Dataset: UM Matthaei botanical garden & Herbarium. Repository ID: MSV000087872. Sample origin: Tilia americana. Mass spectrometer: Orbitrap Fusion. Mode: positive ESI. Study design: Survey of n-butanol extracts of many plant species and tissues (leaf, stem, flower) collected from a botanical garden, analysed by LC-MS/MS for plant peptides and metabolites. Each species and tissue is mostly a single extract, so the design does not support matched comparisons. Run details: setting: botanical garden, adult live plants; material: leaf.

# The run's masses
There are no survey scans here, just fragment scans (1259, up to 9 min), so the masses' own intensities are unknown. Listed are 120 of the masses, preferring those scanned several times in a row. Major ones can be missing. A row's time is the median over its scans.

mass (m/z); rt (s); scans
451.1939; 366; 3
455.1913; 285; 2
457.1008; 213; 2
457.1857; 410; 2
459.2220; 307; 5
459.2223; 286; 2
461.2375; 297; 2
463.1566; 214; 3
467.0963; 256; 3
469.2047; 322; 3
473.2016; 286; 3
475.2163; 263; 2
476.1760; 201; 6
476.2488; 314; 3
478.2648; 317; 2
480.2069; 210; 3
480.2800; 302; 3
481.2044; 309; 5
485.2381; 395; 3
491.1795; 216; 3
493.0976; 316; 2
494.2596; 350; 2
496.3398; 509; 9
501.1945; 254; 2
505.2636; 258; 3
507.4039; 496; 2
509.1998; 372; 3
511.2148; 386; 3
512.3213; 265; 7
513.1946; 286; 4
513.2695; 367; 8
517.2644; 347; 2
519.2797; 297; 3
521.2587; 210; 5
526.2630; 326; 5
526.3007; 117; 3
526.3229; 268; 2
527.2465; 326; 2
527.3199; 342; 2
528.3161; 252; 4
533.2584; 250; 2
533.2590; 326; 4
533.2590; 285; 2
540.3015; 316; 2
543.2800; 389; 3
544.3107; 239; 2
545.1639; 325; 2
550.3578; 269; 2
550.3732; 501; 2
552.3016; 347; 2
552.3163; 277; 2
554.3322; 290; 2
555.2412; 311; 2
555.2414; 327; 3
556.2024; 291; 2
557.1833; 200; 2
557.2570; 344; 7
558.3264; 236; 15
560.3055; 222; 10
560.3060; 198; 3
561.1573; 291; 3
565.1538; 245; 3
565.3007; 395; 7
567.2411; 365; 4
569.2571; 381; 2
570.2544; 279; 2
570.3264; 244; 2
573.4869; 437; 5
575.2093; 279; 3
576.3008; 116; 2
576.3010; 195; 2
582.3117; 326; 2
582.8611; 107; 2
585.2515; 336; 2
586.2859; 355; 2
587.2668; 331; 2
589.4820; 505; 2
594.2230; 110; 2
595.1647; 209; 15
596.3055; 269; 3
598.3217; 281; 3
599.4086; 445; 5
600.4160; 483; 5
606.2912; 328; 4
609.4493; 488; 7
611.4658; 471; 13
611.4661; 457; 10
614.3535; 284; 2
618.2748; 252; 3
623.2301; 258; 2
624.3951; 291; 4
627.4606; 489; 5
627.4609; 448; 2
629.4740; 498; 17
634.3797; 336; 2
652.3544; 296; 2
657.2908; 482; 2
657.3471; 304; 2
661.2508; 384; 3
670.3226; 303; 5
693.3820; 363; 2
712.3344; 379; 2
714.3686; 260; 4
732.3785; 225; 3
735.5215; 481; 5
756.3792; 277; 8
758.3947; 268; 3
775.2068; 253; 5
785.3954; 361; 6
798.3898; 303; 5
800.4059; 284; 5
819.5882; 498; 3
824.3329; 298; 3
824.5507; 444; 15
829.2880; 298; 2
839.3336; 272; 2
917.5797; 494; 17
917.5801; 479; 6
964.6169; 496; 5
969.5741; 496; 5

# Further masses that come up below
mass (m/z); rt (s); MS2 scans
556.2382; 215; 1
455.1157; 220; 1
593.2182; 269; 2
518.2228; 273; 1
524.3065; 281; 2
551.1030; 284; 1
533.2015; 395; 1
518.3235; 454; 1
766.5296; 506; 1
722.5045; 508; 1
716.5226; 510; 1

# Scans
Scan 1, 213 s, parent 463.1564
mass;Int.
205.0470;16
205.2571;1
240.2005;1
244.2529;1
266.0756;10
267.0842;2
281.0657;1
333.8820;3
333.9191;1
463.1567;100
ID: Tentatively COc1cc(C(O)C(CO)Oc2c(OC)cc(C(O)C(O)CO)cc2OC)ccc1O (C21H28O10, [M+Na]+).
Possible structures for C21H28O10 [M+Na]+ (probability):
COc1cc(C(O)C(CO)Oc2c(OC)cc(C(O)C(O)CO)cc2OC)ccc1O (58%)
other (42%)
Assigned peaks:
205.0470 C9H10NaO4+
266.0756 C11H15NaO6+•
267.0842 C11H16NaO6+ (loss of C10H12O4)
281.0657 C13H13O7+ (loss of C8H15NaO3)
463.1567 precursor

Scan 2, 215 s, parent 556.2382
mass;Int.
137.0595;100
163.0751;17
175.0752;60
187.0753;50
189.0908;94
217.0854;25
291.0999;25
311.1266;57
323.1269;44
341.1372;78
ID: Level 2: C26H34O12 | [M+NH4]+ | COc1cc(C(O)C2COC(c3ccc(OC4OC(CO)C(O)C(O)C4O)c(OC)c3)C2CO)ccc1O Stereochemistry is not determined. Belongs to Lignans, neolignans and related compounds > Lignan glycosides.
Assigned peaks:
137.0595 C8H9O2+
163.0751 C10H11O2+
175.0752 C11H11O2+
187.0753 C12H11O2+
189.0908 C12H13O2+
217.0854 C13H13O3+

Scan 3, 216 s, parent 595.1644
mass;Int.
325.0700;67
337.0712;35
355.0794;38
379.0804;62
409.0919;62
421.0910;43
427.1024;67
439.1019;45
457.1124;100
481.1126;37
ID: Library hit: Vicenin 2; C27H30O15; [M+H]+; O=c1cc(-c2ccc(O)cc2)oc2c(C3OC(CO)C(O)C(O)C3O)c(O)c(C3OC(CO)C(O)C(O)C3O)c(O)c12. (Phenylpropanoids and polyketides / Flavonoids).
Assigned peaks:
325.0700 C18H13O6+
337.0712 C19H13O6+
427.1024 C22H19O9+ (loss of C5H12O6)
457.1124 C23H21O10+ (loss of C4H10O5)
481.1126 C25H21O10+

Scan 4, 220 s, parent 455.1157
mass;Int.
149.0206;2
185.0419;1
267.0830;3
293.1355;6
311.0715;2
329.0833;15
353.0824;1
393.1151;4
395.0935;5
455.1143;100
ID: C18H24O12, seen as [M+Na]+. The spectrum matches Licoagroside B, Cc1occc(=O)c1OC1OC(COC(=O)CC(C)(O)CC(=O)O)C(O)C(O)C1O (MSI level 2). No standard was run, so an isomer is possible. Class: Saccharolipids.
Assigned peaks:
149.0206 C6H6NaO3+
185.0419 C6H10NaO5+
267.0830 C11H16NaO6+ (loss of C7H8O6)
329.0833 C12H18NaO9+ (loss of C6H6O3)
393.1151 C17H22NaO9+ (loss of CH2O3)
395.0935 C16H20NaO10+ (loss of C2H4O2)
455.1143 precursor

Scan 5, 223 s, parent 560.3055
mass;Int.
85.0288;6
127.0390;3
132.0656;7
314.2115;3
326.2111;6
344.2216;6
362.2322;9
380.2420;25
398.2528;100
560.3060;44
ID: Ion C27H46NO11+, likely [M+H]+ of C27H45NO11; structure open.
Possible structures for C27H45NO11 [M+H]+ (probability):
OCC1NC(C(O)CCCCCCC(O)C(O)Cc2ccccc2)C(OC2OC(CO)C(O)C(O)C2O)C1O (in silico) (7%)
OCC1NC(C(O)CCCCCCC(O)C(O)Cc2ccccc2)C(O)C1OC1OC(CO)C(O)C(O)C1O (in silico) (4%)
other (89%)
Assigned peaks:
85.0288 C4H5O2+
132.0656 C5H10NO3+
362.2322 C21H32NO4+ (loss of C6H14O7)
380.2420 C21H34NO5+ (loss of C6H12O6)
398.2528 C21H36NO6+ (loss of C6H10O5)
560.3060 precursor

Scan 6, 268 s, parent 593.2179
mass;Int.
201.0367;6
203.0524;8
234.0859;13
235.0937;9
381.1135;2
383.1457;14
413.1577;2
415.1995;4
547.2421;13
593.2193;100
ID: Tentatively Rourinoside, COc1cc(C(OC2OC(CO)C(O)C(O)C2O)C(CO)Oc2c(OC)cc(CCCO)cc2OC)ccc1O or a related isomer (C27H38O13, [M+Na]+). Likely class: Lignan glycosides.
Possible structures for C27H38O13 [M+Na]+ (probability):
Rourinoside, COc1cc(C(OC2OC(CO)C(O)C(O)C2O)C(CO)Oc2c(OC)cc(CCCO)cc2OC)ccc1O (42%)
other (58%)
Assigned peaks:
201.0367 C6H10NaO6+
203.0524 C6H12NaO6+
234.0859 C11H15NaO4+•
235.0937 C11H16NaO4+
383.1457 C20H24NaO6+
413.1577 C21H26NaO7+ (loss of C6H12O6)
593.2193 precursor

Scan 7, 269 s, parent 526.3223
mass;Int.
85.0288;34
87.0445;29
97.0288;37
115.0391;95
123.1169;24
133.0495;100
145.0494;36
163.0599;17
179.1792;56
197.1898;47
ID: Tentatively CC(O)CCC1C(C)CC(OC2OC(COC3OCC(O)(CO)C3O)C(O)C(O)C2O)CC1(C)C or a related isomer (C24H44O11, [M+NH4]+).
Assigned peaks:
85.0288 C4H5O2+
87.0445 C4H7O2+
97.0288 C5H5O2+
115.0391 C5H7O3+
123.1169 C9H15+
133.0495 C5H9O4+
145.0494 C6H9O4+
163.0599 C6H11O5+
179.1792 C13H23+
197.1898 C13H25O+

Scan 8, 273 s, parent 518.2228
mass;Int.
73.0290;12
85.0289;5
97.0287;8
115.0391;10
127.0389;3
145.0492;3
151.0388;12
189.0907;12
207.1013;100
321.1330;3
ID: Tentatively CC(C)=CCc1cc(C(=O)O)ccc1OC1OC(COC2OCC(O)(CO)C2O)C(O)C(O)C1O or a related isomer (C23H32O12, [M+NH4]+).
Possible structures for C23H32O12 [M+NH4]+ (probability):
CC(C)=CCc1cc(C(=O)O)ccc1OC1OC(COC2OCC(O)(CO)C2O)C(O)C(O)C1O (18%)
other (82%)
Assigned peaks:
73.0290 C3H5O2+
85.0289 C4H5O2+
97.0287 C5H5O2+
115.0391 C5H7O3+
151.0388 C8H7O3+
189.0907 C12H13O2+
207.1013 C12H15O3+

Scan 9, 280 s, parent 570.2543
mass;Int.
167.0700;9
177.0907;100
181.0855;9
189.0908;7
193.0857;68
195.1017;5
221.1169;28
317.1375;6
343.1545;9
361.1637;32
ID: Tentatively COc1cc(C2Oc3c(OC)cc(CCCO)cc3C2COC2OC(CO)C(O)C(O)C2O)cc(OC)c1O or a related isomer (C27H36O12, [M+NH4]+). Likely class: 2-arylbenzofuran flavonoids.
Possible structures for C27H36O12 [M+NH4]+ (probability):
COc1cc(C2Oc3c(OC)cc(CCCO)cc3C2COC2OC(CO)C(O)C(O)C2O)cc(OC)c1O (25%)
other (75%)
Assigned peaks:
167.0700 C9H11O3+
177.0907 C11H13O2+
181.0855 C10H13O3+
189.0908 C12H13O2+
193.0857 C11H13O3+
195.1017 C11H15O3+
221.1169 C13H17O3+
317.1375 C18H21O5+
343.1545 C20H23O5+
361.1637 C20H25O6+

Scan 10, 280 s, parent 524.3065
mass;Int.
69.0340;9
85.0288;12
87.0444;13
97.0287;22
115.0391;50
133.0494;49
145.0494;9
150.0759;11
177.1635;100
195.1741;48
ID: [M+NH4]+ of C24H42O11; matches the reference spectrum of OC(C)C=CC1C(C)CC(OC2OC(COC3OCC(O)(CO)C3O)C(O)C(O)C2O)CC1(C)C. Isomers are not excluded. (Lipids and lipid-like molecules > Prenol lipids).
Assigned peaks:
85.0288 C4H5O2+
87.0444 C4H7O2+
97.0287 C5H5O2+
115.0391 C5H7O3+
133.0494 C5H9O4+
145.0494 C6H9O4+
150.0759 C5H12NO4+
177.1635 C13H21+
195.1741 C13H23O+

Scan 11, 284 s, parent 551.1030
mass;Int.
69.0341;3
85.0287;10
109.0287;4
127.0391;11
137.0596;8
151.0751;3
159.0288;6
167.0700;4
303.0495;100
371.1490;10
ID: Tentative: Quercetin 3-O-malonylglucoside (C24H22O15, [M+H]+), C(=O)(O)CC(=O)OCC1OC(Oc2c(-c3ccc(O)c(O)c3)oc3cc(O)cc(O)c3c2=O)C(O)C(O)C1O, or a close isomer. (Flavonoids).
Assigned peaks:
69.0341 C4H5O+
85.0287 C4H5O2+
109.0287 C6H5O2+
127.0391 C6H7O3+
159.0288 C6H7O5+
303.0495 C15H11O7+

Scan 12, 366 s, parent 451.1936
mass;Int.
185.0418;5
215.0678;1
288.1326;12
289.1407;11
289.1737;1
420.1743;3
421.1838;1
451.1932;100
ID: Tentatively CCCCOCC=Cc1cc(OC)c(OC2OC(CO)C(O)C(O)C2O)c(OC)c1 or a related isomer (C21H32O9, [M+Na]+). Likely class: Organooxygen compounds.
Assigned peaks:
185.0418 C6H10NaO5+
215.0678 C11H12NaO3+
288.1326 C15H21NaO4+•
289.1407 C15H22NaO4+ (loss of C6H10O5)
420.1743 C20H29NaO8+•
421.1838 C20H30NaO8+ (loss of CH2O)
451.1932 precursor

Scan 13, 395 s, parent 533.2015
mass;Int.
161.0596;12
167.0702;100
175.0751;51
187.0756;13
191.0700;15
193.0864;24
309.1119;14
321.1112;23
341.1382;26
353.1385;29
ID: Tentatively COc1cc(C2Oc3c(OC)cc(C=CCO)cc3C2COC2OC(CO)C(O)C(O)C2O)cc(OC)c1O or a related isomer (C27H34O12, [M+H-H2O]+). Likely class: 2-arylbenzofuran flavonoids.
Assigned peaks:
161.0596 C10H9O2+
167.0702 C9H11O3+
175.0751 C11H11O2+
187.0756 C12H11O2+
191.0700 C11H11O3+
193.0864 C11H13O3+
309.1119 C19H17O4+
321.1112 C20H17O4+
341.1382 C20H21O5+ (loss of C7H12O6)
353.1385 C21H21O5+ (loss of C6H12O6)

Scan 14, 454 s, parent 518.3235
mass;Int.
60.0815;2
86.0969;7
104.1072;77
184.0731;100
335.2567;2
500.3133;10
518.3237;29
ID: LPC 18:3, C26H48NO7P, [M+H]+; lysophosphatidylcholine by its class-specific fragments.
Assigned peaks:
86.0969 C5H12N+
104.1072 C5H14NO+
184.0731 C5H15NO4P+
500.3133 C26H47NO6P+ (loss of H2O)
518.3237 precursor

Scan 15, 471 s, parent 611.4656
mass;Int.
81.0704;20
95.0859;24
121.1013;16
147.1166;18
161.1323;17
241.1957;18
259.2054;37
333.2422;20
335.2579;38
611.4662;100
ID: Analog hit: DG 36:6 | [M+H]+ | delta -2.0157 | -H2. Ion C39H63O5+, neutral C39H62O5. Suggests two fewer hydrogens (one more ring or double bond). Treat the relationship as a lead only.
Assigned peaks:
81.0704 C6H9+
95.0859 C7H11+
121.1013 C9H13+
147.1166 C11H15+
161.1323 C12H17+
259.2054 C18H27O+
333.2422 C21H33O3+
335.2579 C21H35O3+
611.4662 precursor

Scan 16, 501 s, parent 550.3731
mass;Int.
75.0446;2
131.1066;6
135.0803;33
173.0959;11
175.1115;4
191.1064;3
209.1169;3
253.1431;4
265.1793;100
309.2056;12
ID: Tentatively CCCCOCCOCC(O)COc1ccc(C(C)(C)c2ccc(OCC(O)COCCCC)cc2)cc1 (C31H48O7, [M+NH4]+). Likely class: Benzene and substituted derivatives.
Possible structures for C31H48O7 [M+NH4]+ (probability):
CCCCOCCOCC(O)COc1ccc(C(C)(C)c2ccc(OCC(O)COCCCC)cc2)cc1 (65%)
CC(C)COCCOCC(O)COc1ccc(C(C)(C)c2ccc(OCC(O)COCC(C)C)cc2)cc1 (in silico) (3%)
other (32%)
Assigned peaks:
131.1066 C7H15O2+
135.0803 C9H11O+
173.0959 C12H13O+
175.1115 C12H15O+
253.1431 C14H21O4+
265.1793 C16H25O3+
309.2056 C18H29O4+

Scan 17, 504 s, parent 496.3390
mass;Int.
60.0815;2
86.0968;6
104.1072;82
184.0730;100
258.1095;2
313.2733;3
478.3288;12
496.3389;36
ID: Fragments are those of a lysophosphatidylcholine. Mass fits LPC 16:0, C24H50NO7P, as [M+H]+. Branching and the place of the chain on the backbone are not determined.
Assigned peaks:
86.0968 C5H12N+
104.1072 C5H14NO+
184.0730 C5H15NO4P+
478.3288 C24H49NO6P+ (loss of H2O)
496.3389 precursor

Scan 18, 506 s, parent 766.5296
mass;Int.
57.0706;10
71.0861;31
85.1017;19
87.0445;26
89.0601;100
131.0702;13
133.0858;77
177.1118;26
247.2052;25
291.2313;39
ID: Tentatively CCCCCCCCCc1ccc(OCCOCCOCCOCCOCCOCCOCCOCCOCCOCCOCCOCCO)cc1 or a related isomer (C39H72O13, [M+NH4]+).
Possible structures for C39H72O13 [M+NH4]+ (probability):
CCCCCCCCCc1ccc(OCCOCCOCCOCCOCCOCCOCCOCCOCCOCCOCCOCCO)cc1 (33%)
CCCCCCC(C)(C)c1ccc(OCCOCCOCCOCCOCCOCCOCCOCCOCCOCCOCCOCCO)cc1 (4%)
other (63%)
Assigned peaks:
57.0706 C4H9+
71.0861 C5H11+
85.1017 C6H13+
87.0445 C4H7O2+
89.0601 C4H9O2+
131.0702 C6H11O3+
133.0858 C6H13O3+
177.1118 C8H17O4+
247.2052 C17H27O+
291.2313 C19H31O2+

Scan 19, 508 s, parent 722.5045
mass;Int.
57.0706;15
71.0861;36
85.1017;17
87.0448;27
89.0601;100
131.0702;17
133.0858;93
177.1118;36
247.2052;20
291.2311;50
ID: Tentatively CCCCCCCCCc1ccc(OCCOCCOCCOCCOCCOCCOCCOCCOCCOCCOCCO)cc1 or a related isomer (C37H68O12, [M+NH4]+). Likely class: Phenol ethers.
Possible structures for C37H68O12 [M+NH4]+ (probability):
CCCCCCCCCc1ccc(OCCOCCOCCOCCOCCOCCOCCOCCOCCOCCOCCO)cc1 (37%)
CCCCCCC(C)(C)c1ccc(OCCOCCOCCOCCOCCOCCOCCOCCOCCOCCOCCO)cc1 (11%)
CCC(C)CCC(CC)c1ccc(OCCOCCOCCOCCOCCOCCOCCOCCOCCOCCOCCO)cc1 (6%)
other (46%)
Assigned peaks:
57.0706 C4H9+
71.0861 C5H11+
85.1017 C6H13+
87.0448 C4H7O2+
89.0601 C4H9O2+
131.0702 C6H11O3+
133.0858 C6H13O3+
177.1118 C8H17O4+
247.2052 C17H27O+
291.2311 C19H31O2+

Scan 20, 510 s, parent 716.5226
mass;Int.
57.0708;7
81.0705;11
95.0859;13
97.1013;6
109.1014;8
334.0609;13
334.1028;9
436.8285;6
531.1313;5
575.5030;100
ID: Fragments are those of a phosphatidylethanolamine. Mass fits PE 34:2, C39H74NO8P, as [M+H]+. Sum composition; the individual chains are not resolved.
Assigned peaks:
57.0708 C4H9+
81.0705 C6H9+
95.0859 C7H11+
97.1013 C7H13+
109.1014 C8H13+
575.5030 C37H67O4+ (loss of C2H8NO4P)

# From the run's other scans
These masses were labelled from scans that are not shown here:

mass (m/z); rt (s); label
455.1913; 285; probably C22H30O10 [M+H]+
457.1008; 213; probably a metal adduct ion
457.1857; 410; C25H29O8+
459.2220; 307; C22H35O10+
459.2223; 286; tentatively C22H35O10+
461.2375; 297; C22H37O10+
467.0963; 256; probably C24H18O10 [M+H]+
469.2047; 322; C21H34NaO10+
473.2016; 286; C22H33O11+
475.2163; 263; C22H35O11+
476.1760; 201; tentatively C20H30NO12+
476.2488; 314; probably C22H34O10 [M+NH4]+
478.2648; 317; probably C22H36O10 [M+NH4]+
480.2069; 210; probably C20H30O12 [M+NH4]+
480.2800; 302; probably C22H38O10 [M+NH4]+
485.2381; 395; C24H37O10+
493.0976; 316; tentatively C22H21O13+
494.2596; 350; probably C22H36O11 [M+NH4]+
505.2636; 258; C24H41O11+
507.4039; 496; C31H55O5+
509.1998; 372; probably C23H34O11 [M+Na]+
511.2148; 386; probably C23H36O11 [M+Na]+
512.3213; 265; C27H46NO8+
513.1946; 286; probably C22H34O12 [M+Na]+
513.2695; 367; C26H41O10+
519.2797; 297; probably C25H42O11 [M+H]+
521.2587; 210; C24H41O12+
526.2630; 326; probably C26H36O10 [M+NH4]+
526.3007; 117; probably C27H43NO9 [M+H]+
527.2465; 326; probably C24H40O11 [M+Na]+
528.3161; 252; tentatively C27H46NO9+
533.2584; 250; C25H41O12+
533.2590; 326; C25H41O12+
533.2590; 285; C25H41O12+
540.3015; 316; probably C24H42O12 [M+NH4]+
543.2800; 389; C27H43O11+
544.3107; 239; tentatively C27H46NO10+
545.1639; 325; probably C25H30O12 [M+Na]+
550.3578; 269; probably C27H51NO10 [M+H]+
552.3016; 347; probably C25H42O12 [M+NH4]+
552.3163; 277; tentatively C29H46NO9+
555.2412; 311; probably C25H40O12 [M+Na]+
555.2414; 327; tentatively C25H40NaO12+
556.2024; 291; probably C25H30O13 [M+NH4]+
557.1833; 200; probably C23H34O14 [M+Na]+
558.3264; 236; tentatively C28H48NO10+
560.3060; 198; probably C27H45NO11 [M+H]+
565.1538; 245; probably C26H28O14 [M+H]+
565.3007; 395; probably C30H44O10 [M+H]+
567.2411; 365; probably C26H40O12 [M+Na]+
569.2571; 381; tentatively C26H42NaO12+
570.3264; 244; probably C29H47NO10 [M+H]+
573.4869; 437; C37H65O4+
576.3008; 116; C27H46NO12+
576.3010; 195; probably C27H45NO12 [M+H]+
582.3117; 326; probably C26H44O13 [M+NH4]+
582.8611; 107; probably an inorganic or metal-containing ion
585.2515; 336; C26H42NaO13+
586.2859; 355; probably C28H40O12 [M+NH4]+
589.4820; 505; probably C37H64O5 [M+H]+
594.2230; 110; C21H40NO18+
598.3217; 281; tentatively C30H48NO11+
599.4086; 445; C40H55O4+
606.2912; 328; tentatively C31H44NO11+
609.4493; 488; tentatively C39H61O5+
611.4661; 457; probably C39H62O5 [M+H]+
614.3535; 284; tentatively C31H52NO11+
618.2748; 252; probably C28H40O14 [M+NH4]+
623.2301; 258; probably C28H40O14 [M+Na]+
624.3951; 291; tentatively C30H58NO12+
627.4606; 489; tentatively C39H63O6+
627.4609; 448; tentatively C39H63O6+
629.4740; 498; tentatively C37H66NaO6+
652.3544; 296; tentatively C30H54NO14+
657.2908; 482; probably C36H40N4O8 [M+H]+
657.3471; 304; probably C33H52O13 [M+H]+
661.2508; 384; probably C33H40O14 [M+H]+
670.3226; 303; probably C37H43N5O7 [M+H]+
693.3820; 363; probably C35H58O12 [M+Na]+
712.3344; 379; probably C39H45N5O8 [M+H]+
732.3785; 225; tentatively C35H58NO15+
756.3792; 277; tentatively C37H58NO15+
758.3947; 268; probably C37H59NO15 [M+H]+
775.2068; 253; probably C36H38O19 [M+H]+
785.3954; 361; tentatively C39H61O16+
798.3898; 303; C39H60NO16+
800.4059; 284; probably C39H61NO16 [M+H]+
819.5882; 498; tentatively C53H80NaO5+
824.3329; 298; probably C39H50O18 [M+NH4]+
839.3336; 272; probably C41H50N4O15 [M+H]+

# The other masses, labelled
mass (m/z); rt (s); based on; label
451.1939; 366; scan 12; tentatively CCCCOCC=Cc1cc(OC)c(OC2OC(CO)C(O)C(O)C2O)c(OC)c1 or an isomer, C21H32O9 [M+Na]+
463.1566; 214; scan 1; tentatively COc1cc(C(O)C(CO)Oc2c(OC)cc(C(O)C(O)CO)cc2OC)ccc1O, C21H28O10 [M+Na]+
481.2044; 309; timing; probably [M+Na]+ of the molecule that gives 476.2488 (C22H34O10)
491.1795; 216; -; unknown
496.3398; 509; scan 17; LPC 16:0, C24H50NO7P [M+H]+
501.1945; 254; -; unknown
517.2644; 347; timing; probably [M+H-H2O]+ of the molecule that gives 552.3016 (C25H42O12)
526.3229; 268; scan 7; tentatively CC(O)CCC1C(C)CC(OC2OC(COC3OCC(O)(CO)C3O)C(O)C(O)C2O)CC1(C)C or an isomer, C24H44O11 [M+NH4]+
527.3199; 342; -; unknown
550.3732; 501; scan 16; tentatively CCCCOCCOCC(O)COc1ccc(C(C)(C)c2ccc(OCC(O)COCCCC)cc2)cc1, C31H48O7 [M+NH4]+, usually a lab contaminant
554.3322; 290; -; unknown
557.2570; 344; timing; probably [M+Na]+ of the molecule that gives 552.3016 (C25H42O12)
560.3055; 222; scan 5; probably C27H45NO11 [M+H]+
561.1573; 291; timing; probably [M+Na]+ of the molecule that gives 556.2024 (C25H30O13)
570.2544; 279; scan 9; tentatively COc1cc(C2Oc3c(OC)cc(CCCO)cc3C2COC2OC(CO)C(O)C(O)C2O)cc(OC)c1O or an isomer, C27H36O12 [M+NH4]+
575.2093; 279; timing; probably [M+Na]+ of the molecule that gives 570.2544 (C27H36O12)
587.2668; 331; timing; probably [M+Na]+ of the molecule that gives 582.3117 (C26H44O13)
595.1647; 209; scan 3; putatively Vicenin 2, C27H30O15 [M+H]+
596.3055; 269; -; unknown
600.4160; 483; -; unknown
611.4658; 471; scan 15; probably C39H62O5 [M+H]+
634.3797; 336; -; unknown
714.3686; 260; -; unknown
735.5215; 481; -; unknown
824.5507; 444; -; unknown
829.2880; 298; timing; probably [M+Na]+ of the molecule that gives 824.3329 (C39H50O18)
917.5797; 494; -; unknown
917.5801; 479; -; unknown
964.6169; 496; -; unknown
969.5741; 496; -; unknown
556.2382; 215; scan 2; putatively COc1cc(C(O)C2COC(c3ccc(OC4OC(CO)C(O)C(O)C4O)c(OC)c3)C2CO)ccc1O or an isomer, C26H34O12 [M+NH4]+
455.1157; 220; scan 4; putatively Licoagroside B or an isomer, C18H24O12 [M+Na]+
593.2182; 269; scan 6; tentatively Rourinoside or an isomer, C27H38O13 [M+Na]+
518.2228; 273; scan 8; tentatively CC(C)=CCc1cc(C(=O)O)ccc1OC1OC(COC2OCC(O)(CO)C2O)C(O)C(O)C1O or an isomer, C23H32O12 [M+NH4]+
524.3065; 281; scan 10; putatively CC(O)C=CC1C(C)CC(OC2OC(COC3OCC(O)(CO)C3O)C(O)C(O)C2O)CC1(C)C or an isomer, C24H42O11 [M+NH4]+
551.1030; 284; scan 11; tentatively Quercetin 3-O-malonylglucoside or an isomer, C24H22O15 [M+H]+
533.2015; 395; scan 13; tentatively COc1cc(C2Oc3c(OC)cc(C=CCO)cc3C2COC2OC(CO)C(O)C(O)C2O)cc(OC)c1O or an isomer, C27H34O12 [M+H-H2O]+
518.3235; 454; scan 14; LPC 18:3, C26H48NO7P [M+H]+
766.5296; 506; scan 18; tentatively CCCCCCCCCc1ccc(OCCOCCOCCOCCOCCOCCOCCOCCOCCOCCOCCOCCO)cc1 or an isomer, C39H72O13 [M+NH4]+, usually a lab contaminant
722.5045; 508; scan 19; tentatively CCCCCCCCCc1ccc(OCCOCCOCCOCCOCCOCCOCCOCCOCCOCCOCCO)cc1 or an isomer, C37H68O12 [M+NH4]+, usually a lab contaminant
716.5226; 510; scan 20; PE 34:2, C39H74NO8P [M+H]+

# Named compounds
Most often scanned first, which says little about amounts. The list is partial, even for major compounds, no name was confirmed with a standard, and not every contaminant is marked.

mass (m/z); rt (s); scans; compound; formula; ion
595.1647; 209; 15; putatively Vicenin 2; C27H30O15; [M+H]+
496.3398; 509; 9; LPC 16:0; C24H50NO7P; [M+H]+
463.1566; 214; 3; tentatively COc1cc(C(O)C(CO)Oc2c(OC)cc(C(O)C(O)CO)cc2OC)ccc1O; C21H28O10; [M+Na]+
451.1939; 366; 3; tentatively CCCCOCC=Cc1cc(OC)c(OC2OC(CO)C(O)C(O)C2O)c(OC)c1 or an isomer; C21H32O9; [M+Na]+
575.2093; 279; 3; tentatively COc1cc(C2Oc3c(OC)cc(CCCO)cc3C2COC2OC(CO)C(O)C(O)C2O)cc(OC)c1O or an isomer; C27H36O12; probably [M+Na]+
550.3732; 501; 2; tentatively CCCCOCCOCC(O)COc1ccc(C(C)(C)c2ccc(OCC(O)COCCCC)cc2)cc1, usually a lab contaminant; C31H48O7; [M+NH4]+
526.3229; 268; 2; tentatively CC(O)CCC1C(C)CC(OC2OC(COC3OCC(O)(CO)C3O)C(O)C(O)C2O)CC1(C)C or an isomer; C24H44O11; [M+NH4]+
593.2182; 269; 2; tentatively Rourinoside or an isomer; C27H38O13; [M+Na]+
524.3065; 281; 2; putatively CC(O)C=CC1C(C)CC(OC2OC(COC3OCC(O)(CO)C3O)C(O)C(O)C2O)CC1(C)C or an isomer; C24H42O11; [M+NH4]+
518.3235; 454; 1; LPC 18:3; C26H48NO7P; [M+H]+
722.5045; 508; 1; tentatively CCCCCCCCCc1ccc(OCCOCCOCCOCCOCCOCCOCCOCCOCCOCCOCCO)cc1 or an isomer, usually a lab contaminant; C37H68O12; [M+NH4]+
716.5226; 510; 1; PE 34:2; C39H74NO8P; [M+H]+
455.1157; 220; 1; putatively Licoagroside B or an isomer; C18H24O12; [M+Na]+
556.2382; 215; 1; putatively COc1cc(C(O)C2COC(c3ccc(OC4OC(CO)C(O)C(O)C4O)c(OC)c3)C2CO)ccc1O or an isomer; C26H34O12; [M+NH4]+
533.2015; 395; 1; tentatively COc1cc(C2Oc3c(OC)cc(C=CCO)cc3C2COC2OC(CO)C(O)C(O)C2O)cc(OC)c1O or an isomer; C27H34O12; [M+H-H2O]+
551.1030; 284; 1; tentatively Quercetin 3-O-malonylglucoside or an isomer; C24H22O15; [M+H]+
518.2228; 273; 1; tentatively CC(C)=CCc1cc(C(=O)O)ccc1OC1OC(COC2OCC(O)(CO)C2O)C(O)C(O)C1O or an isomer; C23H32O12; [M+NH4]+
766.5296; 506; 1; tentatively CCCCCCCCCc1ccc(OCCOCCOCCOCCOCCOCCOCCOCCOCCOCCOCCOCCO)cc1 or an isomer, usually a lab contaminant; C39H72O13; [M+NH4]+